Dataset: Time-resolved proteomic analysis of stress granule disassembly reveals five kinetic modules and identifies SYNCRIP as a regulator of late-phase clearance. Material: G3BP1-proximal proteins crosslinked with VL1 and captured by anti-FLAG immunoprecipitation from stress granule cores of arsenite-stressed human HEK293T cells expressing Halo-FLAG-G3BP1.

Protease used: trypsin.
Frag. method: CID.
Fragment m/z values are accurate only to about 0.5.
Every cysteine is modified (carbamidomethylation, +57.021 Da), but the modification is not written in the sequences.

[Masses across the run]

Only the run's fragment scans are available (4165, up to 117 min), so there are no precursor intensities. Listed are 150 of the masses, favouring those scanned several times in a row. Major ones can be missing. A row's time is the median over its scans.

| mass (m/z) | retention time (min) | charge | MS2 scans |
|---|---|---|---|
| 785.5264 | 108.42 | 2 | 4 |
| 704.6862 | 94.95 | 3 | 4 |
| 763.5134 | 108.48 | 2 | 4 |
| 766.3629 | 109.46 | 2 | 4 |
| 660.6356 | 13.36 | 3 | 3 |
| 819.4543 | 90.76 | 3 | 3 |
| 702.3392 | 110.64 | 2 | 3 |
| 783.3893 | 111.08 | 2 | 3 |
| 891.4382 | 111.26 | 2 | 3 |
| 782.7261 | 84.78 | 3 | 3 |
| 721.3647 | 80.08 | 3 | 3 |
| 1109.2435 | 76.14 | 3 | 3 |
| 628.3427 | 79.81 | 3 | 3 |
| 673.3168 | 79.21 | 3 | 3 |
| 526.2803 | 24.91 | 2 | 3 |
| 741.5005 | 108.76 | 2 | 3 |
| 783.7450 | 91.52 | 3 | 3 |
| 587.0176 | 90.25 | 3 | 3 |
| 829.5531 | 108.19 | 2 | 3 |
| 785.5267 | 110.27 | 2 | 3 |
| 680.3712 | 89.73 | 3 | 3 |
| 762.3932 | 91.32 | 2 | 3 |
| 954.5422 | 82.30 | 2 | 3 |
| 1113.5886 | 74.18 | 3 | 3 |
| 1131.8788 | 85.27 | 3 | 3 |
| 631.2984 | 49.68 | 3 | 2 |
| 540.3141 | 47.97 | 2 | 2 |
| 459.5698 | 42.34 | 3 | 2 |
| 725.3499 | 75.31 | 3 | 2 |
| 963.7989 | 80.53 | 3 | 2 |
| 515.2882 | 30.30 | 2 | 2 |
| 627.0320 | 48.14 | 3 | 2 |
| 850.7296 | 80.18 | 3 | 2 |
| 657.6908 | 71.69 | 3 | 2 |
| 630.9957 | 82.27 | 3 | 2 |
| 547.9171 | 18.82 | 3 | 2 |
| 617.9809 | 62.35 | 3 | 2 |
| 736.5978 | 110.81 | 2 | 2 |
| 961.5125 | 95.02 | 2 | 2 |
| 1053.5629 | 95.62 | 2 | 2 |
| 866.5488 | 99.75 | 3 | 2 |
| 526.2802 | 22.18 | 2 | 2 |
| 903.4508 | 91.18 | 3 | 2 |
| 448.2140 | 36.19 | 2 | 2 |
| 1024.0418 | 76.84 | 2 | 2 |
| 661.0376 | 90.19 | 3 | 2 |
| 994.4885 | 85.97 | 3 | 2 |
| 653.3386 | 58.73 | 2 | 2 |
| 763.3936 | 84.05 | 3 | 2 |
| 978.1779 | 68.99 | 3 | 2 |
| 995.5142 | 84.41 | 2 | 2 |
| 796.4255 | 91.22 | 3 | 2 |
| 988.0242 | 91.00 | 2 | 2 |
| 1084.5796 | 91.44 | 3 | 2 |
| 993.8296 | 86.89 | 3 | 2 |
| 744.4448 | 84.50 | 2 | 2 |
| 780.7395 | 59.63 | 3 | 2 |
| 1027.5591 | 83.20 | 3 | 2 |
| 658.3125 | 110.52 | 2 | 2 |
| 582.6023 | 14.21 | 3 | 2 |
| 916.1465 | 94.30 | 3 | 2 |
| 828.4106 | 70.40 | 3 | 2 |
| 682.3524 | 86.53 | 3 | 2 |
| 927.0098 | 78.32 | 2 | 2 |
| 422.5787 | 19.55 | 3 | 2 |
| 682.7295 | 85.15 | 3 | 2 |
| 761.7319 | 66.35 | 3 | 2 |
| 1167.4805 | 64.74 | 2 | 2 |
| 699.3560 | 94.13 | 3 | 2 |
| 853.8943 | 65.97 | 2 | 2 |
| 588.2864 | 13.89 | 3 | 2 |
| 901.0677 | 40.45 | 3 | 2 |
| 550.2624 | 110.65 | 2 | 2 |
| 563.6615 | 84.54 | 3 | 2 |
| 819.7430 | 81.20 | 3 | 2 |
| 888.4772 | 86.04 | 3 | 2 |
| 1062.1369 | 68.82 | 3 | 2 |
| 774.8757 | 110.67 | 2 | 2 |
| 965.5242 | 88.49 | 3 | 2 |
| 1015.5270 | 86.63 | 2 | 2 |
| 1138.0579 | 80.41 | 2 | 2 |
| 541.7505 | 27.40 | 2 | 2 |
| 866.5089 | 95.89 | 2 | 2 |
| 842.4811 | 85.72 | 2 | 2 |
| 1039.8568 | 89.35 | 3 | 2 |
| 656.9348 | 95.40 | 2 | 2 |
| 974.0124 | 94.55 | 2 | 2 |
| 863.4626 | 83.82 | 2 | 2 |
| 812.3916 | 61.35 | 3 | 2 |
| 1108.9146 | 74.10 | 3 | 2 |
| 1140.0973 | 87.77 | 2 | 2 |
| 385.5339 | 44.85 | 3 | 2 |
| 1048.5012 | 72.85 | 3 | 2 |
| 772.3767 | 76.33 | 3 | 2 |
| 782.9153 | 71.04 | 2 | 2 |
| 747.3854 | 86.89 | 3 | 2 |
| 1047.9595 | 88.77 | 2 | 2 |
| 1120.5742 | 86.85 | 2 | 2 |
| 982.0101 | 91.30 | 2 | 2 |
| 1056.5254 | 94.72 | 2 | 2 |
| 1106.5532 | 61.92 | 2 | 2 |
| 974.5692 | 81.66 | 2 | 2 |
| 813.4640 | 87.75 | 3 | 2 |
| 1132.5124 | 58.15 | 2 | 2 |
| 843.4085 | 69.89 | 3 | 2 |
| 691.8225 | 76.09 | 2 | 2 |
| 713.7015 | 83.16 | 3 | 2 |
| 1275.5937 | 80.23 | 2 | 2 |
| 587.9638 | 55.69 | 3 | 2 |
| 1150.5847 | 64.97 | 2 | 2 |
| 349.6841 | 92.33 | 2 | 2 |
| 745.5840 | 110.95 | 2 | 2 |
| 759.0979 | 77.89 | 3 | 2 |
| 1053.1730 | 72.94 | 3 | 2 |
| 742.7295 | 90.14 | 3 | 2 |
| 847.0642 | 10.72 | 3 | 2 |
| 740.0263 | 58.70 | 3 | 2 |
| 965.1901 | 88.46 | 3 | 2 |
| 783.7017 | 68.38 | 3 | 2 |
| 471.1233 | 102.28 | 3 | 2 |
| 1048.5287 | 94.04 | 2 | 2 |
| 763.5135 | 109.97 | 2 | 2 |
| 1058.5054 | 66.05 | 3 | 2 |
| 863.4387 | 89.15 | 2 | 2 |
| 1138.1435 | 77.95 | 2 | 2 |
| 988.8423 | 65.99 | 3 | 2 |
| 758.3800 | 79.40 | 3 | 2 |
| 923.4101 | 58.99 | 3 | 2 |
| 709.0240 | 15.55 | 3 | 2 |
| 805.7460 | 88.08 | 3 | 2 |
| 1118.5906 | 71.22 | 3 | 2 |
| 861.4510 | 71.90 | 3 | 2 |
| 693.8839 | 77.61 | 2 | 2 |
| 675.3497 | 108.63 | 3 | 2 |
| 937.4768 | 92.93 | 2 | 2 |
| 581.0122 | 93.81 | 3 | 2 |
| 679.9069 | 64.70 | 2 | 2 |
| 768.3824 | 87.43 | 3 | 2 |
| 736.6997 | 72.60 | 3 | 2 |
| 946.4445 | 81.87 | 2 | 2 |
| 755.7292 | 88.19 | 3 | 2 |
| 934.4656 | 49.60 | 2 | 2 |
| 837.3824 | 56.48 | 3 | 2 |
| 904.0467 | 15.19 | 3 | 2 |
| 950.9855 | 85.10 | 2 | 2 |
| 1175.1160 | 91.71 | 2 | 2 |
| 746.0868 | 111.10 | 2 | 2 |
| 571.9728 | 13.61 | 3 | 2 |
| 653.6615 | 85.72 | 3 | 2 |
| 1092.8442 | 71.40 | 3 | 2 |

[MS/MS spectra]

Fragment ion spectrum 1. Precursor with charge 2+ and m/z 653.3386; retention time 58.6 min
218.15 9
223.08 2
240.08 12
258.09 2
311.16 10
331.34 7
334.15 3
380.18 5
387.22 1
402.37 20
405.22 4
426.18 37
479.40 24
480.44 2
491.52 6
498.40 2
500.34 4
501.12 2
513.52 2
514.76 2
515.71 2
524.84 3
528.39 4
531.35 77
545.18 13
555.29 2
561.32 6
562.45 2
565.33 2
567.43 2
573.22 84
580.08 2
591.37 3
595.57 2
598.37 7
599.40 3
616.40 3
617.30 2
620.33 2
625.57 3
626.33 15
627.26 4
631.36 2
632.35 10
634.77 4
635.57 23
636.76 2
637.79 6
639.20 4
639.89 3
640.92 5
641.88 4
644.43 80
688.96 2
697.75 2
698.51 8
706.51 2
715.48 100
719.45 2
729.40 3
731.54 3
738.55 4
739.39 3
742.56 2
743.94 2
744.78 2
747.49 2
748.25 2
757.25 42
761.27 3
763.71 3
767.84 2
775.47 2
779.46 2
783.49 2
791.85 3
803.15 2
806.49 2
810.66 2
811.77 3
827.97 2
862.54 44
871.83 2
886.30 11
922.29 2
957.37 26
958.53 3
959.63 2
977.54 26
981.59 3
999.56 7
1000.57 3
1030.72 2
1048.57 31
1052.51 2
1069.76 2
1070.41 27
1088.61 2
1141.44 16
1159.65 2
Proposed sequence: EQADFALEALAK (possible) or EQADFAIEALAK (possible)
From: Myosin-9 (MYH9, P35579) (or a close relative)
What each peak is, assuming the first:
y2 218.15
y3 331.34
y4 402.37
y5 531.35
y7 715.48
y8 862.54
y9 977.54
y10 1048.57
y10++ 524.84
b2 258.09
b5 591.37
b7 775.47
b10 1088.61
y6-H2O 626.33
y7-NH3 698.51
b2-H2O 240.08
b3-H2O 311.16
b4-H2O 426.18
b5-H2O 573.22
b8-H2O 886.30
b9-H2O 957.37
b10-H2O 1070.41
b11-H2O 1141.44
y6-H2O 13C 627.26

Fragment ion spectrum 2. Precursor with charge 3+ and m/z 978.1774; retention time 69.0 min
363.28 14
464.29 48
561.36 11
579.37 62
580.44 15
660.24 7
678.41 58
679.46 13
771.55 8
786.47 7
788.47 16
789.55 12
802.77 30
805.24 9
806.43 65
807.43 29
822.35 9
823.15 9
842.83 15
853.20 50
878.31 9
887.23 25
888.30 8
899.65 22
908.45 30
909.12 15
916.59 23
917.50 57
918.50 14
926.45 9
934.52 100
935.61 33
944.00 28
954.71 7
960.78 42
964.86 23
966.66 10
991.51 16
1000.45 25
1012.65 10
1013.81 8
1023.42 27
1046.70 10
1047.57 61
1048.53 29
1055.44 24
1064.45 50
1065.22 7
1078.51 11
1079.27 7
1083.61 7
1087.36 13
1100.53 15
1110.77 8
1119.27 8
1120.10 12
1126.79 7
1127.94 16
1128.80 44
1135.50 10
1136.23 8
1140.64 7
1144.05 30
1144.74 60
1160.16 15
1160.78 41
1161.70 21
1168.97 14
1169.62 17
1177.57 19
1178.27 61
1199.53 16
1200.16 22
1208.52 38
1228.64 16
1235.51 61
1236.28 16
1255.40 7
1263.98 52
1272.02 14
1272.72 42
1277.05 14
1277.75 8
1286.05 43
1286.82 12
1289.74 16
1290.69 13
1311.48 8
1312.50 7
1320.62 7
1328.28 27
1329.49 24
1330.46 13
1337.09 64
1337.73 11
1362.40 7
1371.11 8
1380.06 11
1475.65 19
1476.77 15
Proposed sequence: FLEQQNQVLQTKWELLQQVDTSTR (confident)
From: Keratin, type II cytoskeletal 1 (KRT1, P04264) (or a close relative), a common contaminant
What each peak is:
y3 363.28
y4 464.29
y5 579.37
y6 678.41
y7 806.43
y8 934.52
y9 1047.57
y10 1160.78
y11 1289.74
y12 1475.65
y13++ 802.77
y14++ 853.20
y17++ 1023.42
y18++ 1087.36
y19++ 1144.05
y20++ 1208.52
y22++ 1337.09
b9 1100.53
b10 1228.64
b14++ 887.23
b17++ 1064.45
b20++ 1235.51
b21++ 1286.05
b23++ 1380.06
y5-H2O 561.36
y7-H2O 788.47
b9-NH3 1083.61
b18-H2O++ 1119.27
y5 13C 580.44
y6 13C 679.46
y7 13C 807.43
y8 13C 935.61
y9 13C 1048.53
y10 13C 1161.70
y11 13C 1290.69
y12 13C 1476.77

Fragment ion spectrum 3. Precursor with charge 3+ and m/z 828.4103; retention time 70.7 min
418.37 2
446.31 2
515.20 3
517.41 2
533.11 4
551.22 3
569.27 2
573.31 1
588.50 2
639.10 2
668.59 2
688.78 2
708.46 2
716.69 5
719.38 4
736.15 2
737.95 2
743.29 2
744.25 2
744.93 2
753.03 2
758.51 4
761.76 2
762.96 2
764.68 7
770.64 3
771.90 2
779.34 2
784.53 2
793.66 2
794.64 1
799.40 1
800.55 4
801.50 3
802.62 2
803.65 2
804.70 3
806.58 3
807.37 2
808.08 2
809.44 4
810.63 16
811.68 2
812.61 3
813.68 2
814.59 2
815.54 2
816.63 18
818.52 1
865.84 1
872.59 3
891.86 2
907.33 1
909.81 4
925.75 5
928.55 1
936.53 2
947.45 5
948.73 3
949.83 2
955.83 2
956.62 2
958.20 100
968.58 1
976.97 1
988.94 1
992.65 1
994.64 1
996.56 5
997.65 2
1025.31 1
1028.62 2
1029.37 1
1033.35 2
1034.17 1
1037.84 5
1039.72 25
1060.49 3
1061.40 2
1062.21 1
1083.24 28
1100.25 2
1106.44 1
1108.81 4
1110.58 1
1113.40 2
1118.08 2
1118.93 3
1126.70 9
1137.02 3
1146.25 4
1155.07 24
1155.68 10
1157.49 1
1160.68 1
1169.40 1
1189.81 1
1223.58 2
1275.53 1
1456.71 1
Proposed sequence: SNAHYNLQNAFNLAEQHLGLTK (probable)
From: Spectrin beta chain, non-erythrocytic 1 (SPTBN1, Q01082)
What each peak is:
y8 925.75
y9 996.56
y18++ 1037.84
b7 800.55
b20++ 1118.93
y9 13C 997.65

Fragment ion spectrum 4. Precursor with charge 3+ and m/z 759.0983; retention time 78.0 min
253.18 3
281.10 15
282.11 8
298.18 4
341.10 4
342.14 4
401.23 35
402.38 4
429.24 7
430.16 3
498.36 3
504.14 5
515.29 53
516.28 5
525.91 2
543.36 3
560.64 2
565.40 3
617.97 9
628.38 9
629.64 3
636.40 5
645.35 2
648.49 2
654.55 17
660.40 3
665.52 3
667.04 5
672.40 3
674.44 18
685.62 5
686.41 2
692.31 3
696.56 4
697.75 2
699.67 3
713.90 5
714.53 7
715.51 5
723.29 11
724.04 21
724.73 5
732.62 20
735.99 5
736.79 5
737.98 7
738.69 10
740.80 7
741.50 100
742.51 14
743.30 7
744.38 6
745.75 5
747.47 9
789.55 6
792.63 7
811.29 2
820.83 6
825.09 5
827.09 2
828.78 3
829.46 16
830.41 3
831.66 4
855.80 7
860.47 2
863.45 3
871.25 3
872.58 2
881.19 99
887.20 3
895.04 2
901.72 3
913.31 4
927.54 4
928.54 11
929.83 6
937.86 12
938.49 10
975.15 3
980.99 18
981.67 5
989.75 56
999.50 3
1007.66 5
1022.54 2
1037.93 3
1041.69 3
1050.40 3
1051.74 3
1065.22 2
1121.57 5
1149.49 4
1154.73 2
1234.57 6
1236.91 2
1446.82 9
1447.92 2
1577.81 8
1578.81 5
Proposed sequence: IAIPGLAGAGNSVLLVSNLNPER (confident)
From: Polypyrimidine tract-binding protein 1 (PTBP1, P26599)
What each peak is:
y3 401.23
y4 515.29
y5 628.38
y7 829.46
y8 928.54
y9 1041.69
y10 1154.73
y20++ 989.75
b3 298.18
b6 565.40
b7 636.40
b12 1022.54
b14++ 617.97
b15++ 674.44
b16 1446.82
b16++ 724.04
b19++ 881.19
b20++ 937.86
y14-H2O++ or b9-NH3 747.47
y20-NH3++ or y20-H2O++ 980.99
y3 13C 402.38
y4 13C 516.28
y7 13C 830.41
b16 13C 1447.92

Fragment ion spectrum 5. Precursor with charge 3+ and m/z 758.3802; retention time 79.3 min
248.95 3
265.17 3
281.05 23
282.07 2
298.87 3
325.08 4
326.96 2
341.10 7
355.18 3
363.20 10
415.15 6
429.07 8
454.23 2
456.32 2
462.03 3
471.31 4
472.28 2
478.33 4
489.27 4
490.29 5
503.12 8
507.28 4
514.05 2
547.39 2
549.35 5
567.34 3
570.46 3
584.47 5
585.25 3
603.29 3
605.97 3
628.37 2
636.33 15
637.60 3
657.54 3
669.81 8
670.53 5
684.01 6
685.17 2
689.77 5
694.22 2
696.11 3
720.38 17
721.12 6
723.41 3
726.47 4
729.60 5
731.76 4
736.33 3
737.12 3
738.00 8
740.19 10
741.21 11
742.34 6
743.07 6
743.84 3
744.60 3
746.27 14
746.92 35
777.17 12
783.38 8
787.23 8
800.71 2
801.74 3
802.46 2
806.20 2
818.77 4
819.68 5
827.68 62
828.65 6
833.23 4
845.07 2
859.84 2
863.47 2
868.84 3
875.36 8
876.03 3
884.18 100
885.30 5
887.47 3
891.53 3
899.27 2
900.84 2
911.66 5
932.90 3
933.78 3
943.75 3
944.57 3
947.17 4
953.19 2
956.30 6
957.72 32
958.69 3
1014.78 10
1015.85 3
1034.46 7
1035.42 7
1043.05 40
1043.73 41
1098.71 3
Proposed sequence: STGNFLTLTQAIDKFSADGMR (confident)
From: Leucine--tRNA ligase, cytoplasmic (LARS1, Q9P2J5)
What each peak is:
y3 363.20
y4 478.33
y5 549.35
y6 636.33
y7 783.38
y13++ 720.38
y14++ 777.17
y15++ 827.68
y16++ 884.18
y17++ 957.72
y18++ 1014.78
y19++ 1043.05
b5 507.28
b14++ 746.27
y16-H2O++ or y16-NH3++ 875.36

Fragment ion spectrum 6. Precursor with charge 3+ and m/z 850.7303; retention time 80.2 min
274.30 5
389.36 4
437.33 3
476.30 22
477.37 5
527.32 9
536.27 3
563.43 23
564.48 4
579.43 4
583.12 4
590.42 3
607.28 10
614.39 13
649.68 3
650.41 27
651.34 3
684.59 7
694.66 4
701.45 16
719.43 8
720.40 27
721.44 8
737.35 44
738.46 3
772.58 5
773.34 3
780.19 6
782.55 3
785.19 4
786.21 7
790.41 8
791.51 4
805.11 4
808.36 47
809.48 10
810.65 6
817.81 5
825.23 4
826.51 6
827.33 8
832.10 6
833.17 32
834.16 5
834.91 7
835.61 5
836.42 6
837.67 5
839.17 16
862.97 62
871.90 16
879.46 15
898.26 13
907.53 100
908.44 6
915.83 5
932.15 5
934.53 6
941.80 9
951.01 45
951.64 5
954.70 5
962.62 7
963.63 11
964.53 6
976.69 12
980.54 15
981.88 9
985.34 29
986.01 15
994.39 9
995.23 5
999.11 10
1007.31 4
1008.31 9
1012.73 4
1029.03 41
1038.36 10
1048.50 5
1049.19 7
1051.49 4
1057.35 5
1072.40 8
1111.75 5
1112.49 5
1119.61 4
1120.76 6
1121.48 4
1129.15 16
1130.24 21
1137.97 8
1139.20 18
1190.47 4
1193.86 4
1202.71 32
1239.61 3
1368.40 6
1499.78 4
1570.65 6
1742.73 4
Proposed sequence: LCYVALDFEQEMATAASSSSLEK (confident)
From: Actin, cytoplasmic 2 (ACTG1, P63261) (or a close relative)
What each peak is:
y3 389.36
y4 476.30
y5 563.43
y6 650.41
y7 737.35
y8 808.36
y9 879.46
y10 980.54
y11 1051.49
y17++ 915.83
y19++ 1008.31
y21++ 1139.20
b3 437.33
b4 536.27
b5 607.28
b10 1239.61
b12 1499.78
b13 1570.65
b14++ 836.42
b15 1742.73
b15++ 871.90
b16++ 907.53
b17++ 951.01
b18++ 994.39
b19++ 1038.36
b22++ 1202.71
y7-H2O 719.43
y8-H2O 790.41
y19-H2O++ 999.11
y21-H2O++ 1130.24
b14-H2O++ 827.33
b15-H2O++ 862.97
b19-H2O++ 1029.03
b21-H2O++ 1129.15
b6 or y14++ 720.40
y18-H2O++ or y10-NH3 963.63
y4 13C 477.37
y5 13C 564.48
y6 13C 651.34
y7 13C 738.46
y8-H2O 13C 791.51
y8 13C 809.48

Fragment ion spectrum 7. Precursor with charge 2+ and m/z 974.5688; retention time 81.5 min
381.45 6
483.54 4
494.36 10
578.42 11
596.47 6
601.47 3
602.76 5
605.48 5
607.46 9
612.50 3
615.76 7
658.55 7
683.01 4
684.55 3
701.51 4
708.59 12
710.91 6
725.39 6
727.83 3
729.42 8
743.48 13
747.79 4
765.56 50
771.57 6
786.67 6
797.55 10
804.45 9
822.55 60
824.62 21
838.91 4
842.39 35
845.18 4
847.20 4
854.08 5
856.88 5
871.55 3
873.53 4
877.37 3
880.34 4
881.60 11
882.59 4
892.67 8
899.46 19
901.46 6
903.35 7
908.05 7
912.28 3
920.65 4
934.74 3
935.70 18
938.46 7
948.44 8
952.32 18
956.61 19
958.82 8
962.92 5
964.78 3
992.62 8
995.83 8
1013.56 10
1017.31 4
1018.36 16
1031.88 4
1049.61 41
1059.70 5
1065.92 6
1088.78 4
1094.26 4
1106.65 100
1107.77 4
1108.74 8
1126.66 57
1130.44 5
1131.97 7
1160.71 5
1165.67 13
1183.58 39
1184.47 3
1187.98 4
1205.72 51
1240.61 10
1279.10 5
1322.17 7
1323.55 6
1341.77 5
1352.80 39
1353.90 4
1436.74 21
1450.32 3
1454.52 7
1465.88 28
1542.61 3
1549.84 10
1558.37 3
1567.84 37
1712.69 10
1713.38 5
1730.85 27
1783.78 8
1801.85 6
Proposed sequence: IAGAGLLFVGGGIGGTILYAK (confident)
From: MICOS complex subunit MIC60 (IMMT, Q16891)
What each peak is:
y4 494.36
y5 607.46
y6 708.59
y7 765.56
y8 822.55
y9 935.70
y10 992.62
y11 1049.61
y12 1106.65
y13 1205.72
y14 1352.80
y15 1465.88
y18++ 854.08
b7 596.47
b8 743.48
b9 842.39
b10 899.46
b11 956.61
b12 1013.56
b13 1126.66
b14 1183.58
b15 1240.61
b16 1341.77
b18 1567.84
y8-H2O 804.45
b7-H2O 578.42
b8-H2O 725.39
b9-H2O 824.62
b10-H2O 881.60
b13-H2O 1108.74
b14-H2O 1165.67
a10 871.55
y12 13C 1107.77
b14 13C 1184.47
y14 13C 1353.90

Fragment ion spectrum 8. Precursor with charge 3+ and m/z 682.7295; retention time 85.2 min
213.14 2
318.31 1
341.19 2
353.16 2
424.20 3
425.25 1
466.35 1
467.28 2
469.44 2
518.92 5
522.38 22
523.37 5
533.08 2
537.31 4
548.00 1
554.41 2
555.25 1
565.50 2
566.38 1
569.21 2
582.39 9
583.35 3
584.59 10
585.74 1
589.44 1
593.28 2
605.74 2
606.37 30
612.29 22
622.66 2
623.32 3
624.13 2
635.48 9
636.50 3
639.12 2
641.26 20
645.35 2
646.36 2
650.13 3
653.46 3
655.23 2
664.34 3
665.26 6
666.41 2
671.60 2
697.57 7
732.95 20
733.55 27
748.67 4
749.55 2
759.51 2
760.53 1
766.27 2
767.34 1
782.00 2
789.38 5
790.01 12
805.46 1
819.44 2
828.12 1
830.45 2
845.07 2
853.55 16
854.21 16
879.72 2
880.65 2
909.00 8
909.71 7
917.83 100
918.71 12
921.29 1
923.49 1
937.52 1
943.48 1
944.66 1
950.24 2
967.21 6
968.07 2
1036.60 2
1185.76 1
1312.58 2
Proposed sequence: IVQQIAILMGCAILPHLR (confident)
From: Splicing factor 3B subunit 1 (SF3B1, O75533)
What each peak is:
y4 522.38
y5 635.48
y9++ 518.92
y10++ 584.59
y13++ 732.95
y14++ 789.38
y15++ 853.55
y16++ 917.83
y16+++ 612.29
y17++ 967.21
y17+++ 645.35
b2 213.14
b4 469.44
b5 582.39
b6 653.46
b8 879.72
b12++ 650.13
a5 554.41
y11++ or b12-H2O++ 641.26
y4 13C 523.37
b5 13C 583.35

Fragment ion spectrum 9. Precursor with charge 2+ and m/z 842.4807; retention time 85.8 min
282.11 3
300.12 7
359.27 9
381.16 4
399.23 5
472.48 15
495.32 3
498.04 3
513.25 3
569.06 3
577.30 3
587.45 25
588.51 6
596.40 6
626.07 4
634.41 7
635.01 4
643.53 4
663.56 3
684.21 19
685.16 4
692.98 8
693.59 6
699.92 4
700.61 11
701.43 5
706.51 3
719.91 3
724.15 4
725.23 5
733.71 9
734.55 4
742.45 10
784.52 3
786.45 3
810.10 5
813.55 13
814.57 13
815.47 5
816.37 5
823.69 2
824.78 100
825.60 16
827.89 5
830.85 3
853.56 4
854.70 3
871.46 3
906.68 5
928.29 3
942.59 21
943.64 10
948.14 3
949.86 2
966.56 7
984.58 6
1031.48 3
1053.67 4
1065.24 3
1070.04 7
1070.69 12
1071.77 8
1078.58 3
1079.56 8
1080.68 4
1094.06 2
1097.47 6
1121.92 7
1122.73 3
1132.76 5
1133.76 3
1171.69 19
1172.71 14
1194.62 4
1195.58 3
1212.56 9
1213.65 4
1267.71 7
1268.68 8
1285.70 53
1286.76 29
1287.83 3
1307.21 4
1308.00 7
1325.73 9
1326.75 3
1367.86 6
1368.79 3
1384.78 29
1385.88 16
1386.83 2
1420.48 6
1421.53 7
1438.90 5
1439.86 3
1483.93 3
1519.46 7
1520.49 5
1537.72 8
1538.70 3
Proposed sequence: EAVVNTQELLDLLVK (confident)
From: Pre-mRNA-processing-splicing factor 8 (PRPF8, Q6P2Q9)
What each peak is:
y3 359.27
y4 472.48
y5 587.45
y6 700.61
y7 813.55
y8 942.59
y9 1070.69
y10 1171.69
y11 1285.70
y12 1384.78
y12++ 692.98
y13 1483.93
b3 300.12
b4 399.23
b5 513.25
b8 871.46
b9 984.58
b11 1212.56
b12 1325.73
b13 1438.90
y9-NH3 1053.67
y11-H2O 1267.71
y11-NH3 1268.68
y12-NH3 1367.86
b3-H2O 282.11
b4-H2O 381.16
b5-H2O 495.32
b6-H2O 596.40
b9-H2O 966.56
b10-H2O 1079.56
b11-H2O 1194.62
b7 or y13++ 742.45
y5 13C 588.51
y6 13C 701.43
y8 13C 943.64
y9 13C 1071.77
y10 13C 1172.71
b11 13C 1213.65
y11 13C 1286.76
b12 13C 1326.75
y12-NH3 13C 1368.79
y12 13C 1385.88
b13 13C 1439.86

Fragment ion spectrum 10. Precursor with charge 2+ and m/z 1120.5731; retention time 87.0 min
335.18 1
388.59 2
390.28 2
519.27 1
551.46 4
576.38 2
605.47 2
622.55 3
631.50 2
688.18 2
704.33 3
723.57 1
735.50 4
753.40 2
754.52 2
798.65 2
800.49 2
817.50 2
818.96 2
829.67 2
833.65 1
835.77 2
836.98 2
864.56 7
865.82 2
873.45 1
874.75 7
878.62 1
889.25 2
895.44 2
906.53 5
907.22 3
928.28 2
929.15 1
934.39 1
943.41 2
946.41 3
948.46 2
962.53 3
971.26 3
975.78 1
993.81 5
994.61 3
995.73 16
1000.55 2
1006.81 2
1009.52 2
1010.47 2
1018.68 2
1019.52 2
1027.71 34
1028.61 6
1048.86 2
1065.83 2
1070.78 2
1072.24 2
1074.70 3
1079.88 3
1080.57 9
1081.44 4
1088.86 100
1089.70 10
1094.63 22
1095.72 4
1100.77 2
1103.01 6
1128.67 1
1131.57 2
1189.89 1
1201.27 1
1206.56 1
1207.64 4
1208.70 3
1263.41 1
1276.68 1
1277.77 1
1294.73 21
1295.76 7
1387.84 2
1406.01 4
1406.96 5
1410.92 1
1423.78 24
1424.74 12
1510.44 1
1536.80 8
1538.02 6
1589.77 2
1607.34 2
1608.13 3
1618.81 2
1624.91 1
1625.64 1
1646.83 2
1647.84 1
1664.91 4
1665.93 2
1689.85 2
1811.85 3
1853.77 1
Proposed sequence: ADLEM(+15.99)QIESLTEELAYLKK (confident)
From: Keratin, type I cytoskeletal 10 (KRT10, P13645) (or a close relative), a common contaminant
What each peak is:
y4 551.46
y5 622.55
y6 735.50
y7 864.56
y9 1094.63
y10 1207.64
y11 1294.73
y12 1423.78
y13 1536.80
y14 1664.91
y15 1811.85
y15++ 906.53
y16++ 971.26
y17++ 1027.71
b6 704.33
b8 946.41
b14 1618.81
b15 1689.85
y14-H2O 1646.83
b7-NH3 800.49
b8-H2O 928.28
b8-H2O 13C 929.15
y9 13C 1095.72
y10 13C 1208.70
y11 13C 1295.76
y12 13C 1424.74
y14-H2O 13C 1647.84
y14 13C 1665.93

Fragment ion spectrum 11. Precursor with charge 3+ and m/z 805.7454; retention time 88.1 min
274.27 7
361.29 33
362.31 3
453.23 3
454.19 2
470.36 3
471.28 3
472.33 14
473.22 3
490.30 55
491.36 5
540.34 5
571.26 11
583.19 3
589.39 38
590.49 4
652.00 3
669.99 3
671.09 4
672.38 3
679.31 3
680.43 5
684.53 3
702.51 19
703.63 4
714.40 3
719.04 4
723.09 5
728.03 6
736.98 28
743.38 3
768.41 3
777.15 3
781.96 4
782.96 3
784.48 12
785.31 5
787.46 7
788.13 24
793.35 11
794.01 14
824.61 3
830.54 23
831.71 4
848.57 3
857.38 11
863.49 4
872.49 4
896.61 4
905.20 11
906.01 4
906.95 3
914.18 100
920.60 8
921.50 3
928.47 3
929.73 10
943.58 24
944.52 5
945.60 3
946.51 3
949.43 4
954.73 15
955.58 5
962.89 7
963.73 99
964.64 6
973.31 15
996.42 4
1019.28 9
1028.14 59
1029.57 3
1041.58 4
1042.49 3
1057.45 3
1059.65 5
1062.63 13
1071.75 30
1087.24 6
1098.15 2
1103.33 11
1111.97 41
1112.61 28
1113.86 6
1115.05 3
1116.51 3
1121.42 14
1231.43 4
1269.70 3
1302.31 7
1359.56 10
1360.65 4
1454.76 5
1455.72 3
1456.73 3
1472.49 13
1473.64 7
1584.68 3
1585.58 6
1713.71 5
Proposed sequence: ELDLSNNCLGDAGILQLVESVR (confident)
From: Ribonuclease inhibitor (RNH1, P13489)
What each peak is:
y2 274.27
y3 361.29
y4 490.30
y5 589.39
y6 702.51
y7 830.54
y8 943.58
y16++ 872.49
y17++ 929.73
y18++ 973.31
y19++ 1029.57
y20++ 1087.24
b6 672.38
b9 1059.65
b10 1116.51
b12++ 652.00
b13 1359.56
b13++ 680.43
b14++ 736.98
b15++ 793.35
b16++ 857.38
b17++ 914.18
b18++ 963.73
b19++ 1028.14
b20++ 1071.75
b21++ 1121.42
y6-H2O 684.53
b5-H2O 540.34
b7-H2O 768.41
b8-H2O 928.47
b9-H2O 1041.58
b15-H2O++ 784.48
b17-H2O++ 905.20
b18-H2O++ 954.73
b19-H2O++ 1019.28
b20-H2O++ 1062.63
b21-H2O++ 1111.97
y4-H2O or y8++ 472.33
y3 13C 362.31
y4 13C 491.36
y5 13C 590.49
y6 13C 703.63
y7 13C 831.71
y8 13C 944.52
b13 13C 1360.65

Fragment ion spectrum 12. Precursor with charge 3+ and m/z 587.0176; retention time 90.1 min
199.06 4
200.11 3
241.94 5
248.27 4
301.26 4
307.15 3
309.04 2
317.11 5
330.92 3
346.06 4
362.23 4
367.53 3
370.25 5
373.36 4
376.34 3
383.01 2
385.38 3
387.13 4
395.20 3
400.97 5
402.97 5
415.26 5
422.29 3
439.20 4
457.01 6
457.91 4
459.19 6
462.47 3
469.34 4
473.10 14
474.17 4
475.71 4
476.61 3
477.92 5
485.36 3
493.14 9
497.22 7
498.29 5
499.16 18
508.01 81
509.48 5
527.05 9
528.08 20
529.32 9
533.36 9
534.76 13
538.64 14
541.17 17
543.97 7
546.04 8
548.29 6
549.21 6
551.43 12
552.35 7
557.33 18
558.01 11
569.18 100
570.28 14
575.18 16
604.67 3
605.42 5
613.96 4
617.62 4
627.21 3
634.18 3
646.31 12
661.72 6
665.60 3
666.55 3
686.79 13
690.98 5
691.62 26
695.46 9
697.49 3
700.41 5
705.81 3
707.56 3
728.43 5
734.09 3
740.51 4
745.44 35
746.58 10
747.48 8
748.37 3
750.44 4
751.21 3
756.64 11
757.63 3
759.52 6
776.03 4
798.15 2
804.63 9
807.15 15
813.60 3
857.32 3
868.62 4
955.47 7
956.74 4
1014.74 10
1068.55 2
Proposed sequence: GALQYLVPILTQTLTK (confident)
From: Importin subunit beta-1 (KPNB1, Q14974)
What each peak is:
y2 248.27
y4 462.47
y6 691.62
y7 804.63
y9 1014.74
y9++ 508.01
y10++ 557.33
y12++ 695.46
b4 370.25
b5 533.36
b6 646.31
b7 745.44
b10++ 534.76
b14++ 756.64
b15++ or y14-H2O++ 807.15
b7 13C 746.58

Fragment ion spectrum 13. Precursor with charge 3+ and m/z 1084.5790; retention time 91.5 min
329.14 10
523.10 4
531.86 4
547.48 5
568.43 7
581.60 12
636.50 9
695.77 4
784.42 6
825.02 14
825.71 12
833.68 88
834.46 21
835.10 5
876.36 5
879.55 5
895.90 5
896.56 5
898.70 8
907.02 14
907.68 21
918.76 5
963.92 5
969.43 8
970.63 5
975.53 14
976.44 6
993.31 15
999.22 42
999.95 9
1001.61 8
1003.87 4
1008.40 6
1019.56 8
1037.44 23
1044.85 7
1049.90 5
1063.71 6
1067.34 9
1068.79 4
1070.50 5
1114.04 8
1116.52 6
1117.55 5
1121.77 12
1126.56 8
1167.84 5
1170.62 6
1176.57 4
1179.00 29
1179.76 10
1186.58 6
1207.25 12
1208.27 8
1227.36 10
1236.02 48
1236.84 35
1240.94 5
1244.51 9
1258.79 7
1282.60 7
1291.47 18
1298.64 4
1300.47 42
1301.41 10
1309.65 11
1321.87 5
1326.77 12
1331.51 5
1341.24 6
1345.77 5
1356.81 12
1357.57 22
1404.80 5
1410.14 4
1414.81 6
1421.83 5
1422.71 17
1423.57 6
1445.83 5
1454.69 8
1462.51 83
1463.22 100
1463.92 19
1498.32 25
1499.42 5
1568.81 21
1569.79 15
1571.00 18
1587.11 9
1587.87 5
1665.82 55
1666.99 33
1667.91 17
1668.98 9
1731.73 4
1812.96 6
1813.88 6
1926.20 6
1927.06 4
Proposed sequence: CPAPNLEGGPSVFIFPPNIKDVLMISLTPK (confident)
What each peak is:
y9 1001.61
y10 1116.52
y11 1244.51
y12 1357.57
y14 1568.81
y15 1665.82
y15++ 833.68
y16 1812.96
y16++ 907.02
y17 1926.20
y18++ 1037.44
y21++ 1179.00
y22++ 1207.25
y23++ 1236.02
y24++ 1300.47
y25++ 1356.81
y27++ 1462.51
y28++ 1498.32
y28+++ 999.22
b3 329.14
b10 993.31
b5-NH3 523.10
b14-NH3 1422.71
y27+++ or b10-H2O 975.53
y10 13C 1117.55
b14-NH3 13C 1423.57
y14 13C 1569.79
y15 13C 1666.99
y16 13C 1813.88
y17 13C 1927.06

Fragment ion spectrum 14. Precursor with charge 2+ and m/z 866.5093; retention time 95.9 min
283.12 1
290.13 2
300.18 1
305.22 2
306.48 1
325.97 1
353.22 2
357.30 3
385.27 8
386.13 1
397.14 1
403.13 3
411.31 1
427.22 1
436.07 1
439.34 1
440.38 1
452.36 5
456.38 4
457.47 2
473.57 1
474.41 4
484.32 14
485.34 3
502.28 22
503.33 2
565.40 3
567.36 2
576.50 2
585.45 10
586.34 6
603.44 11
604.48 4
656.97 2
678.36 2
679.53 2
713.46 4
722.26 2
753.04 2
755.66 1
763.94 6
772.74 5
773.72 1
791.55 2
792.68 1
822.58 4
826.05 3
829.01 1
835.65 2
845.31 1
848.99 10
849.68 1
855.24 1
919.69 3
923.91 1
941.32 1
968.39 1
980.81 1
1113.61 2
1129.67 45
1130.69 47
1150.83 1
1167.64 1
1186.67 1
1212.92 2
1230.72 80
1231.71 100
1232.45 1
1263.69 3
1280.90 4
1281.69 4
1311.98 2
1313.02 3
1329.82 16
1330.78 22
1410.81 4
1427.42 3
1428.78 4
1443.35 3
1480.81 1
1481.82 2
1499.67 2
Proposed sequence: GMTLVTPLQLLLFASK (confident)
From: ATP-dependent RNA helicase A (DHX9, Q08211)
What each peak is:
y3 305.22
y4 452.36
y6 678.36
y7 791.55
y8 919.69
y10 1129.67
y11 1230.72
y12 1329.82
b4 403.13
b5 502.28
b6 603.44
b12 1280.90
b4-H2O 385.27
b5-H2O 484.32
b6-H2O 585.45
b12-NH3 1263.69
b13-NH3 1410.81
b14-NH3 1481.82
a5 474.41
b4-H2O 13C 386.13
b5-H2O 13C 485.34
b5 13C 503.33
b6 13C 604.48
y7 13C 792.68

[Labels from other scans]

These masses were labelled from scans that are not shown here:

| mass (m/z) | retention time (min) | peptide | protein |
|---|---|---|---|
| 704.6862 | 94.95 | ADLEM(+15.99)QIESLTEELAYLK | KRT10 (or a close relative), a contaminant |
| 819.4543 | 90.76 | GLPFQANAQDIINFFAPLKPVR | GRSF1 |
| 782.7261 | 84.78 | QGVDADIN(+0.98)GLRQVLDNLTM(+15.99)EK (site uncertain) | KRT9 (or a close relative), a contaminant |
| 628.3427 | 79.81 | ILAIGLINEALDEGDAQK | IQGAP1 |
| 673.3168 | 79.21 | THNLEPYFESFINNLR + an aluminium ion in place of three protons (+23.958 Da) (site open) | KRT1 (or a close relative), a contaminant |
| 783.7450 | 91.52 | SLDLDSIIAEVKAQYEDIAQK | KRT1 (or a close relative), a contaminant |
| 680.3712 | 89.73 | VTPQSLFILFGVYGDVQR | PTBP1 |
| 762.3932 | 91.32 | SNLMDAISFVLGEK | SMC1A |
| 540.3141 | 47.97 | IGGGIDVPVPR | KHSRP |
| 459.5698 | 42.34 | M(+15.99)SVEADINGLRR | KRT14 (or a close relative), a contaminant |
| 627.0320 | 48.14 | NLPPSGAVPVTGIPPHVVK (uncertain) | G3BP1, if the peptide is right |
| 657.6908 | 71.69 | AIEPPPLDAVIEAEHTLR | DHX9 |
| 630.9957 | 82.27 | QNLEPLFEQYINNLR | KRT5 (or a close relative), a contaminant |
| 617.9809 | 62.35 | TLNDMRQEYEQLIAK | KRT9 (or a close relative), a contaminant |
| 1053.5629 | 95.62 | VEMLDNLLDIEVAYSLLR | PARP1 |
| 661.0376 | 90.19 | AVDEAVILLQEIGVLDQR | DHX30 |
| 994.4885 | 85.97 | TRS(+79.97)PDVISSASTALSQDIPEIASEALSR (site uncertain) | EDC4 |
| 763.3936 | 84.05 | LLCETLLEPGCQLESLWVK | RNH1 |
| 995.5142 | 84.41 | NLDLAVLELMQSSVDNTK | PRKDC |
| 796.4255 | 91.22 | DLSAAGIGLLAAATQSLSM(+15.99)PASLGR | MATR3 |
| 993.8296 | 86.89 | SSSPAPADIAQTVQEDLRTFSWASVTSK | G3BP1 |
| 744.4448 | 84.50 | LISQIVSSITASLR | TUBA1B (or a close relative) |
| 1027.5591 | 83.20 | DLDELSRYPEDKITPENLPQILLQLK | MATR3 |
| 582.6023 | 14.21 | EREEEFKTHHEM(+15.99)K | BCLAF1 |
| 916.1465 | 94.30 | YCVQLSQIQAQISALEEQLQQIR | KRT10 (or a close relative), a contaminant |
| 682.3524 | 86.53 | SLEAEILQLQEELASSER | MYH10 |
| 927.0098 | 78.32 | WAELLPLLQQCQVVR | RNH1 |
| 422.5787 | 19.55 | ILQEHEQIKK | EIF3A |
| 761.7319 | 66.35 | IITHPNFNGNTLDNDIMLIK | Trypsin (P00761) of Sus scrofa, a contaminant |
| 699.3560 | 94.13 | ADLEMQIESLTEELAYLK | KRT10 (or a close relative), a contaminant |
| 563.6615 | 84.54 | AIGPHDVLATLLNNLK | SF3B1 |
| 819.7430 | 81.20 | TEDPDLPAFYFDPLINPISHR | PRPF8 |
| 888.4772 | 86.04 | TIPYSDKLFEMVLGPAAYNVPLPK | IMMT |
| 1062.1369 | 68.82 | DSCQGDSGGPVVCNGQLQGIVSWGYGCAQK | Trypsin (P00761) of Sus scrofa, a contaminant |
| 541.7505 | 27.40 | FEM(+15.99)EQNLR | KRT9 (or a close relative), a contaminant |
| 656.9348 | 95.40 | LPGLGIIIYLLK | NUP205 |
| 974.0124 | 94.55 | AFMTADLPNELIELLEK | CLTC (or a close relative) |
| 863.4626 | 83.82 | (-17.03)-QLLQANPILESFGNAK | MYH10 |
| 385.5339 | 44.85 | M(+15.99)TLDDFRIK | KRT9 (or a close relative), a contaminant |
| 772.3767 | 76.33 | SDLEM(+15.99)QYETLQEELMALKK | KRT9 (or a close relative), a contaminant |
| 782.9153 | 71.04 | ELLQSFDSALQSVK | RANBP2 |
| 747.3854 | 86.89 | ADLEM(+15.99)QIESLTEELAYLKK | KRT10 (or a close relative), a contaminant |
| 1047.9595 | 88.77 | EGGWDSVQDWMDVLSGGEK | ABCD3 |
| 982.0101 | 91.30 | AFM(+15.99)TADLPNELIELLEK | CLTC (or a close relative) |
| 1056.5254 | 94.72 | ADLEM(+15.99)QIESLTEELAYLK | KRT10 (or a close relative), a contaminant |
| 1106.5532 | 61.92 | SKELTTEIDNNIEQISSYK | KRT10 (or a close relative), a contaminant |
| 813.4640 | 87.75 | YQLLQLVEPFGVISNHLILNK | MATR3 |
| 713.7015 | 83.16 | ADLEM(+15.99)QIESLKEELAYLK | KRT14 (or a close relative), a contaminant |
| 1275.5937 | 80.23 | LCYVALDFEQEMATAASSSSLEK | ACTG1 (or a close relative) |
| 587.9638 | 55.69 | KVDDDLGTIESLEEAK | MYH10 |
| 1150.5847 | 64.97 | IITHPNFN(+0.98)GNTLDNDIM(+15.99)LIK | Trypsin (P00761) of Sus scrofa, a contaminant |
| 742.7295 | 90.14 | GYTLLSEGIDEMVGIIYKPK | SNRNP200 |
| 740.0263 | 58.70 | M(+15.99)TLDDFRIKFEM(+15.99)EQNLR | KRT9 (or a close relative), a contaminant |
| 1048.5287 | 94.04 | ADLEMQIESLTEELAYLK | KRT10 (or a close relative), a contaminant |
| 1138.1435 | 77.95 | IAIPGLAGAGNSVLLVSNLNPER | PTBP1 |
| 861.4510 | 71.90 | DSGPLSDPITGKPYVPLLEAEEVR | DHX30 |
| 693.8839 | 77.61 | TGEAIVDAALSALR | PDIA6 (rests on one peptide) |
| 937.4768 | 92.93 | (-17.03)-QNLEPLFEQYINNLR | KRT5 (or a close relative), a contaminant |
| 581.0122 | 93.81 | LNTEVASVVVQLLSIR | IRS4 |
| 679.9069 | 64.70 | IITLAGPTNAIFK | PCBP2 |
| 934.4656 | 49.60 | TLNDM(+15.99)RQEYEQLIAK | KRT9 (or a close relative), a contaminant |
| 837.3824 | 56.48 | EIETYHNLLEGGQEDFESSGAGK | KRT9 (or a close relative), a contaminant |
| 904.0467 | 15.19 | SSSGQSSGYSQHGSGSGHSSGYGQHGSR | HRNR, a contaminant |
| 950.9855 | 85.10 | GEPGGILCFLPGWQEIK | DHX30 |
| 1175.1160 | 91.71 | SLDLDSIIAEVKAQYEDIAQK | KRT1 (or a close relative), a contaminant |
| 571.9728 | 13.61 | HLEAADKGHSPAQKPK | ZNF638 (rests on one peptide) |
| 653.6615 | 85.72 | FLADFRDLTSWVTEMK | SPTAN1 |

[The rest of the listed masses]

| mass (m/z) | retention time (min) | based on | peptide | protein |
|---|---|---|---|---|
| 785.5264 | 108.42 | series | probably an ethoxylated polymer, in a series 44.026 Da apart in neutral mass | - |
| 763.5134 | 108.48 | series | probably an ethoxylated polymer, in a series 44.026 Da apart in neutral mass | - |
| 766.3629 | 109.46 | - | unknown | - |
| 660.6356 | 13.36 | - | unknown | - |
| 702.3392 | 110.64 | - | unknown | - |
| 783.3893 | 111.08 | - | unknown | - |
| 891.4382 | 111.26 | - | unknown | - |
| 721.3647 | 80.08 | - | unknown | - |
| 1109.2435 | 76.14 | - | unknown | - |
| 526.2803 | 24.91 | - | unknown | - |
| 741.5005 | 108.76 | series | probably an ethoxylated polymer, in a series 44.026 Da apart in neutral mass | - |
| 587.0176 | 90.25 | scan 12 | GALQYLVPILTQTLTK | KPNB1 |
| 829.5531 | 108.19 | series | probably an ethoxylated polymer, in a series 44.026 Da apart in neutral mass | - |
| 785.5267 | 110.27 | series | probably an ethoxylated polymer, in a series 44.026 Da apart in neutral mass | - |
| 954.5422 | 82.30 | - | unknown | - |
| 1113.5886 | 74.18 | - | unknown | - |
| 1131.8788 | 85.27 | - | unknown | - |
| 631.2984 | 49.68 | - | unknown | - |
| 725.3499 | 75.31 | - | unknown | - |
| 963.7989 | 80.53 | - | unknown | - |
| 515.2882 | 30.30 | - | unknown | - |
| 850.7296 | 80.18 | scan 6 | LCYVALDFEQEMATAASSSSLEK | ACTG1 (or a close relative) |
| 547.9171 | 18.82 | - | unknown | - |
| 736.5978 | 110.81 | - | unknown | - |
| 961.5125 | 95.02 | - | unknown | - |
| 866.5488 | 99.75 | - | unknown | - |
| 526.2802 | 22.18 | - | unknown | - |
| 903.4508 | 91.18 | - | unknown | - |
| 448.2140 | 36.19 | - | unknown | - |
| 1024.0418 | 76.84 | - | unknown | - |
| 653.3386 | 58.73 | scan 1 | EQADFALEALAK (I or L uncertain) | MYH9 (or a close relative) |
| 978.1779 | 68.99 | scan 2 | FLEQQNQVLQTKWELLQQVDTSTR | KRT1 (or a close relative), a contaminant |
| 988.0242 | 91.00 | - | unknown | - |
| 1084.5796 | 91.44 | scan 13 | CPAPNLEGGPSVFIFPPNIKDVLMISLTPK | - |
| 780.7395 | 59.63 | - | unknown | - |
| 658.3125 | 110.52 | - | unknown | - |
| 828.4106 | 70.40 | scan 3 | SNAHYNLQNAFNLAEQHLGLTK | SPTBN1 |
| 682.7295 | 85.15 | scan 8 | IVQQIAILMGCAILPHLR | SF3B1 |
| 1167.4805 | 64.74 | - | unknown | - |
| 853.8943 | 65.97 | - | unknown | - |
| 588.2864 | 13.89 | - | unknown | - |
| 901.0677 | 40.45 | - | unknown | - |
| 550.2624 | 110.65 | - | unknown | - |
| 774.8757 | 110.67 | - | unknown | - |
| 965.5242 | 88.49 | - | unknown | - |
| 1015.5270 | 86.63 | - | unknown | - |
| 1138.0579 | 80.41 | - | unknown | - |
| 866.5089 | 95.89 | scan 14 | GMTLVTPLQLLLFASK | DHX9 |
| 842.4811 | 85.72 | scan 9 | EAVVNTQELLDLLVK | PRPF8 |
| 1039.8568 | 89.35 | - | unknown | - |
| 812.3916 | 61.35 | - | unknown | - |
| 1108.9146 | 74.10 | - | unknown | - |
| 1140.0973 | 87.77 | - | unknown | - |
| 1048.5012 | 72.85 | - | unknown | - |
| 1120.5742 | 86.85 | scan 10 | ADLEM(+15.99)QIESLTEELAYLKK | KRT10 (or a close relative), a contaminant |
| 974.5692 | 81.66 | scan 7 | IAGAGLLFVGGGIGGTILYAK | IMMT |
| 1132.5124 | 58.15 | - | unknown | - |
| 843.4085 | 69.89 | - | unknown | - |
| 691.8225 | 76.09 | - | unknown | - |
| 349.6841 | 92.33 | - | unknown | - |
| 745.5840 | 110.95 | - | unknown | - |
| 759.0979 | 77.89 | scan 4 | IAIPGLAGAGNSVLLVSNLNPER | PTBP1 |
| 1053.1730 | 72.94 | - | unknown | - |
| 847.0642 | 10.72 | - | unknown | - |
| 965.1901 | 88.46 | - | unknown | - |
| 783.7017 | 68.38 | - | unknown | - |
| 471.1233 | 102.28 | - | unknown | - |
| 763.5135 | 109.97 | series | probably an ethoxylated polymer, in a series 44.026 Da apart in neutral mass | - |
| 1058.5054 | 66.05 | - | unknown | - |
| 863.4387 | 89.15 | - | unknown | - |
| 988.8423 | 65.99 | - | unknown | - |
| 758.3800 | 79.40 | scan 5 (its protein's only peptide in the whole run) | STGNFLTLTQAIDKFSADGMR | LARS1 (rests on one peptide) |
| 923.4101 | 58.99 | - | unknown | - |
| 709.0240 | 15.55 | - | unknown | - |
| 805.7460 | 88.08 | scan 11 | ELDLSNNCLGDAGILQLVESVR | RNH1 |
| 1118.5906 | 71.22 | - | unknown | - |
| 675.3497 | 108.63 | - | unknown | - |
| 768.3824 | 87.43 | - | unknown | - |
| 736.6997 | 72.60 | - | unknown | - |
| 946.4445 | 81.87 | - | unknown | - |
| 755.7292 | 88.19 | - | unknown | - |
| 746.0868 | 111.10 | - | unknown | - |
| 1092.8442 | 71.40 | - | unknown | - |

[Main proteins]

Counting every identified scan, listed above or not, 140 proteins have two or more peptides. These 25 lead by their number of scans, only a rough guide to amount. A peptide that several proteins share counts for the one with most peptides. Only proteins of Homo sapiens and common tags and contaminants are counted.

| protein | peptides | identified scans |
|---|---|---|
| Keratin, type II cytoskeletal 1 (KRT1, P04264), a common contaminant | 58 | 148 |
| Keratin, type I cytoskeletal 10 (KRT10, P13645), a common contaminant | 47 | 98 |
| Keratin, type I cytoskeletal 9 (KRT9, P35527), a common contaminant | 32 | 86 |
| Keratin, type II cytoskeletal 2 epidermal (KRT2, P35908), a common contaminant | 47 | 77 |
| Myosin-10 (MYH10, P35580) | 57 | 74 |
| Clathrin heavy chain 1 (CLTC, Q00610) | 54 | 67 |
| ATP-dependent RNA helicase DHX30 (DHX30, Q7L2E3) | 42 | 52 |
| Trypsin (P00761, Sus scrofa), a common contaminant | 14 | 51 |
| Keratin, type II cytoskeletal 5 (KRT5, P13647), a common contaminant | 31 | 45 |
| Keratin, type I cytoskeletal 14 (KRT14, P02533), a common contaminant | 29 | 45 |
| Myosin-9 (MYH9, P35579) | 37 | 42 |
| MICOS complex subunit MIC60 (IMMT, Q16891) | 32 | 38 |
| Matrin-3 (MATR3, P43243) | 25 | 36 |
| Poly [ADP-ribose] polymerase 1 (PARP1, P09874) | 28 | 34 |
| Vimentin (VIM, P08670) | 24 | 31 |
| Spectrin alpha chain, non-erythrocytic 1 (SPTAN1, Q13813) | 28 | 30 |
| Ribonuclease inhibitor (RNH1, P13489) | 20 | 30 |
| Ras GTPase-activating protein-binding protein 1 (G3BP1, Q13283) | 18 | 30 |
| Filamin-A (FLNA, P21333) | 26 | 26 |
| Hornerin (HRNR, Q86YZ3), a common contaminant | 16 | 26 |
| ATP-dependent RNA helicase A (DHX9, Q08211) | 22 | 25 |
| Spectrin beta chain, non-erythrocytic 1 (SPTBN1, Q01082) | 24 | 24 |
| Enhancer of mRNA-decapping protein 4 (EDC4, Q6P2E9) | 19 | 24 |
| Heterogeneous nuclear ribonucleoprotein U (HNRNPU, Q00839) | 19 | 23 |
| Splicing factor, proline- and glutamine-rich (SFPQ, P23246) | 17 | 23 |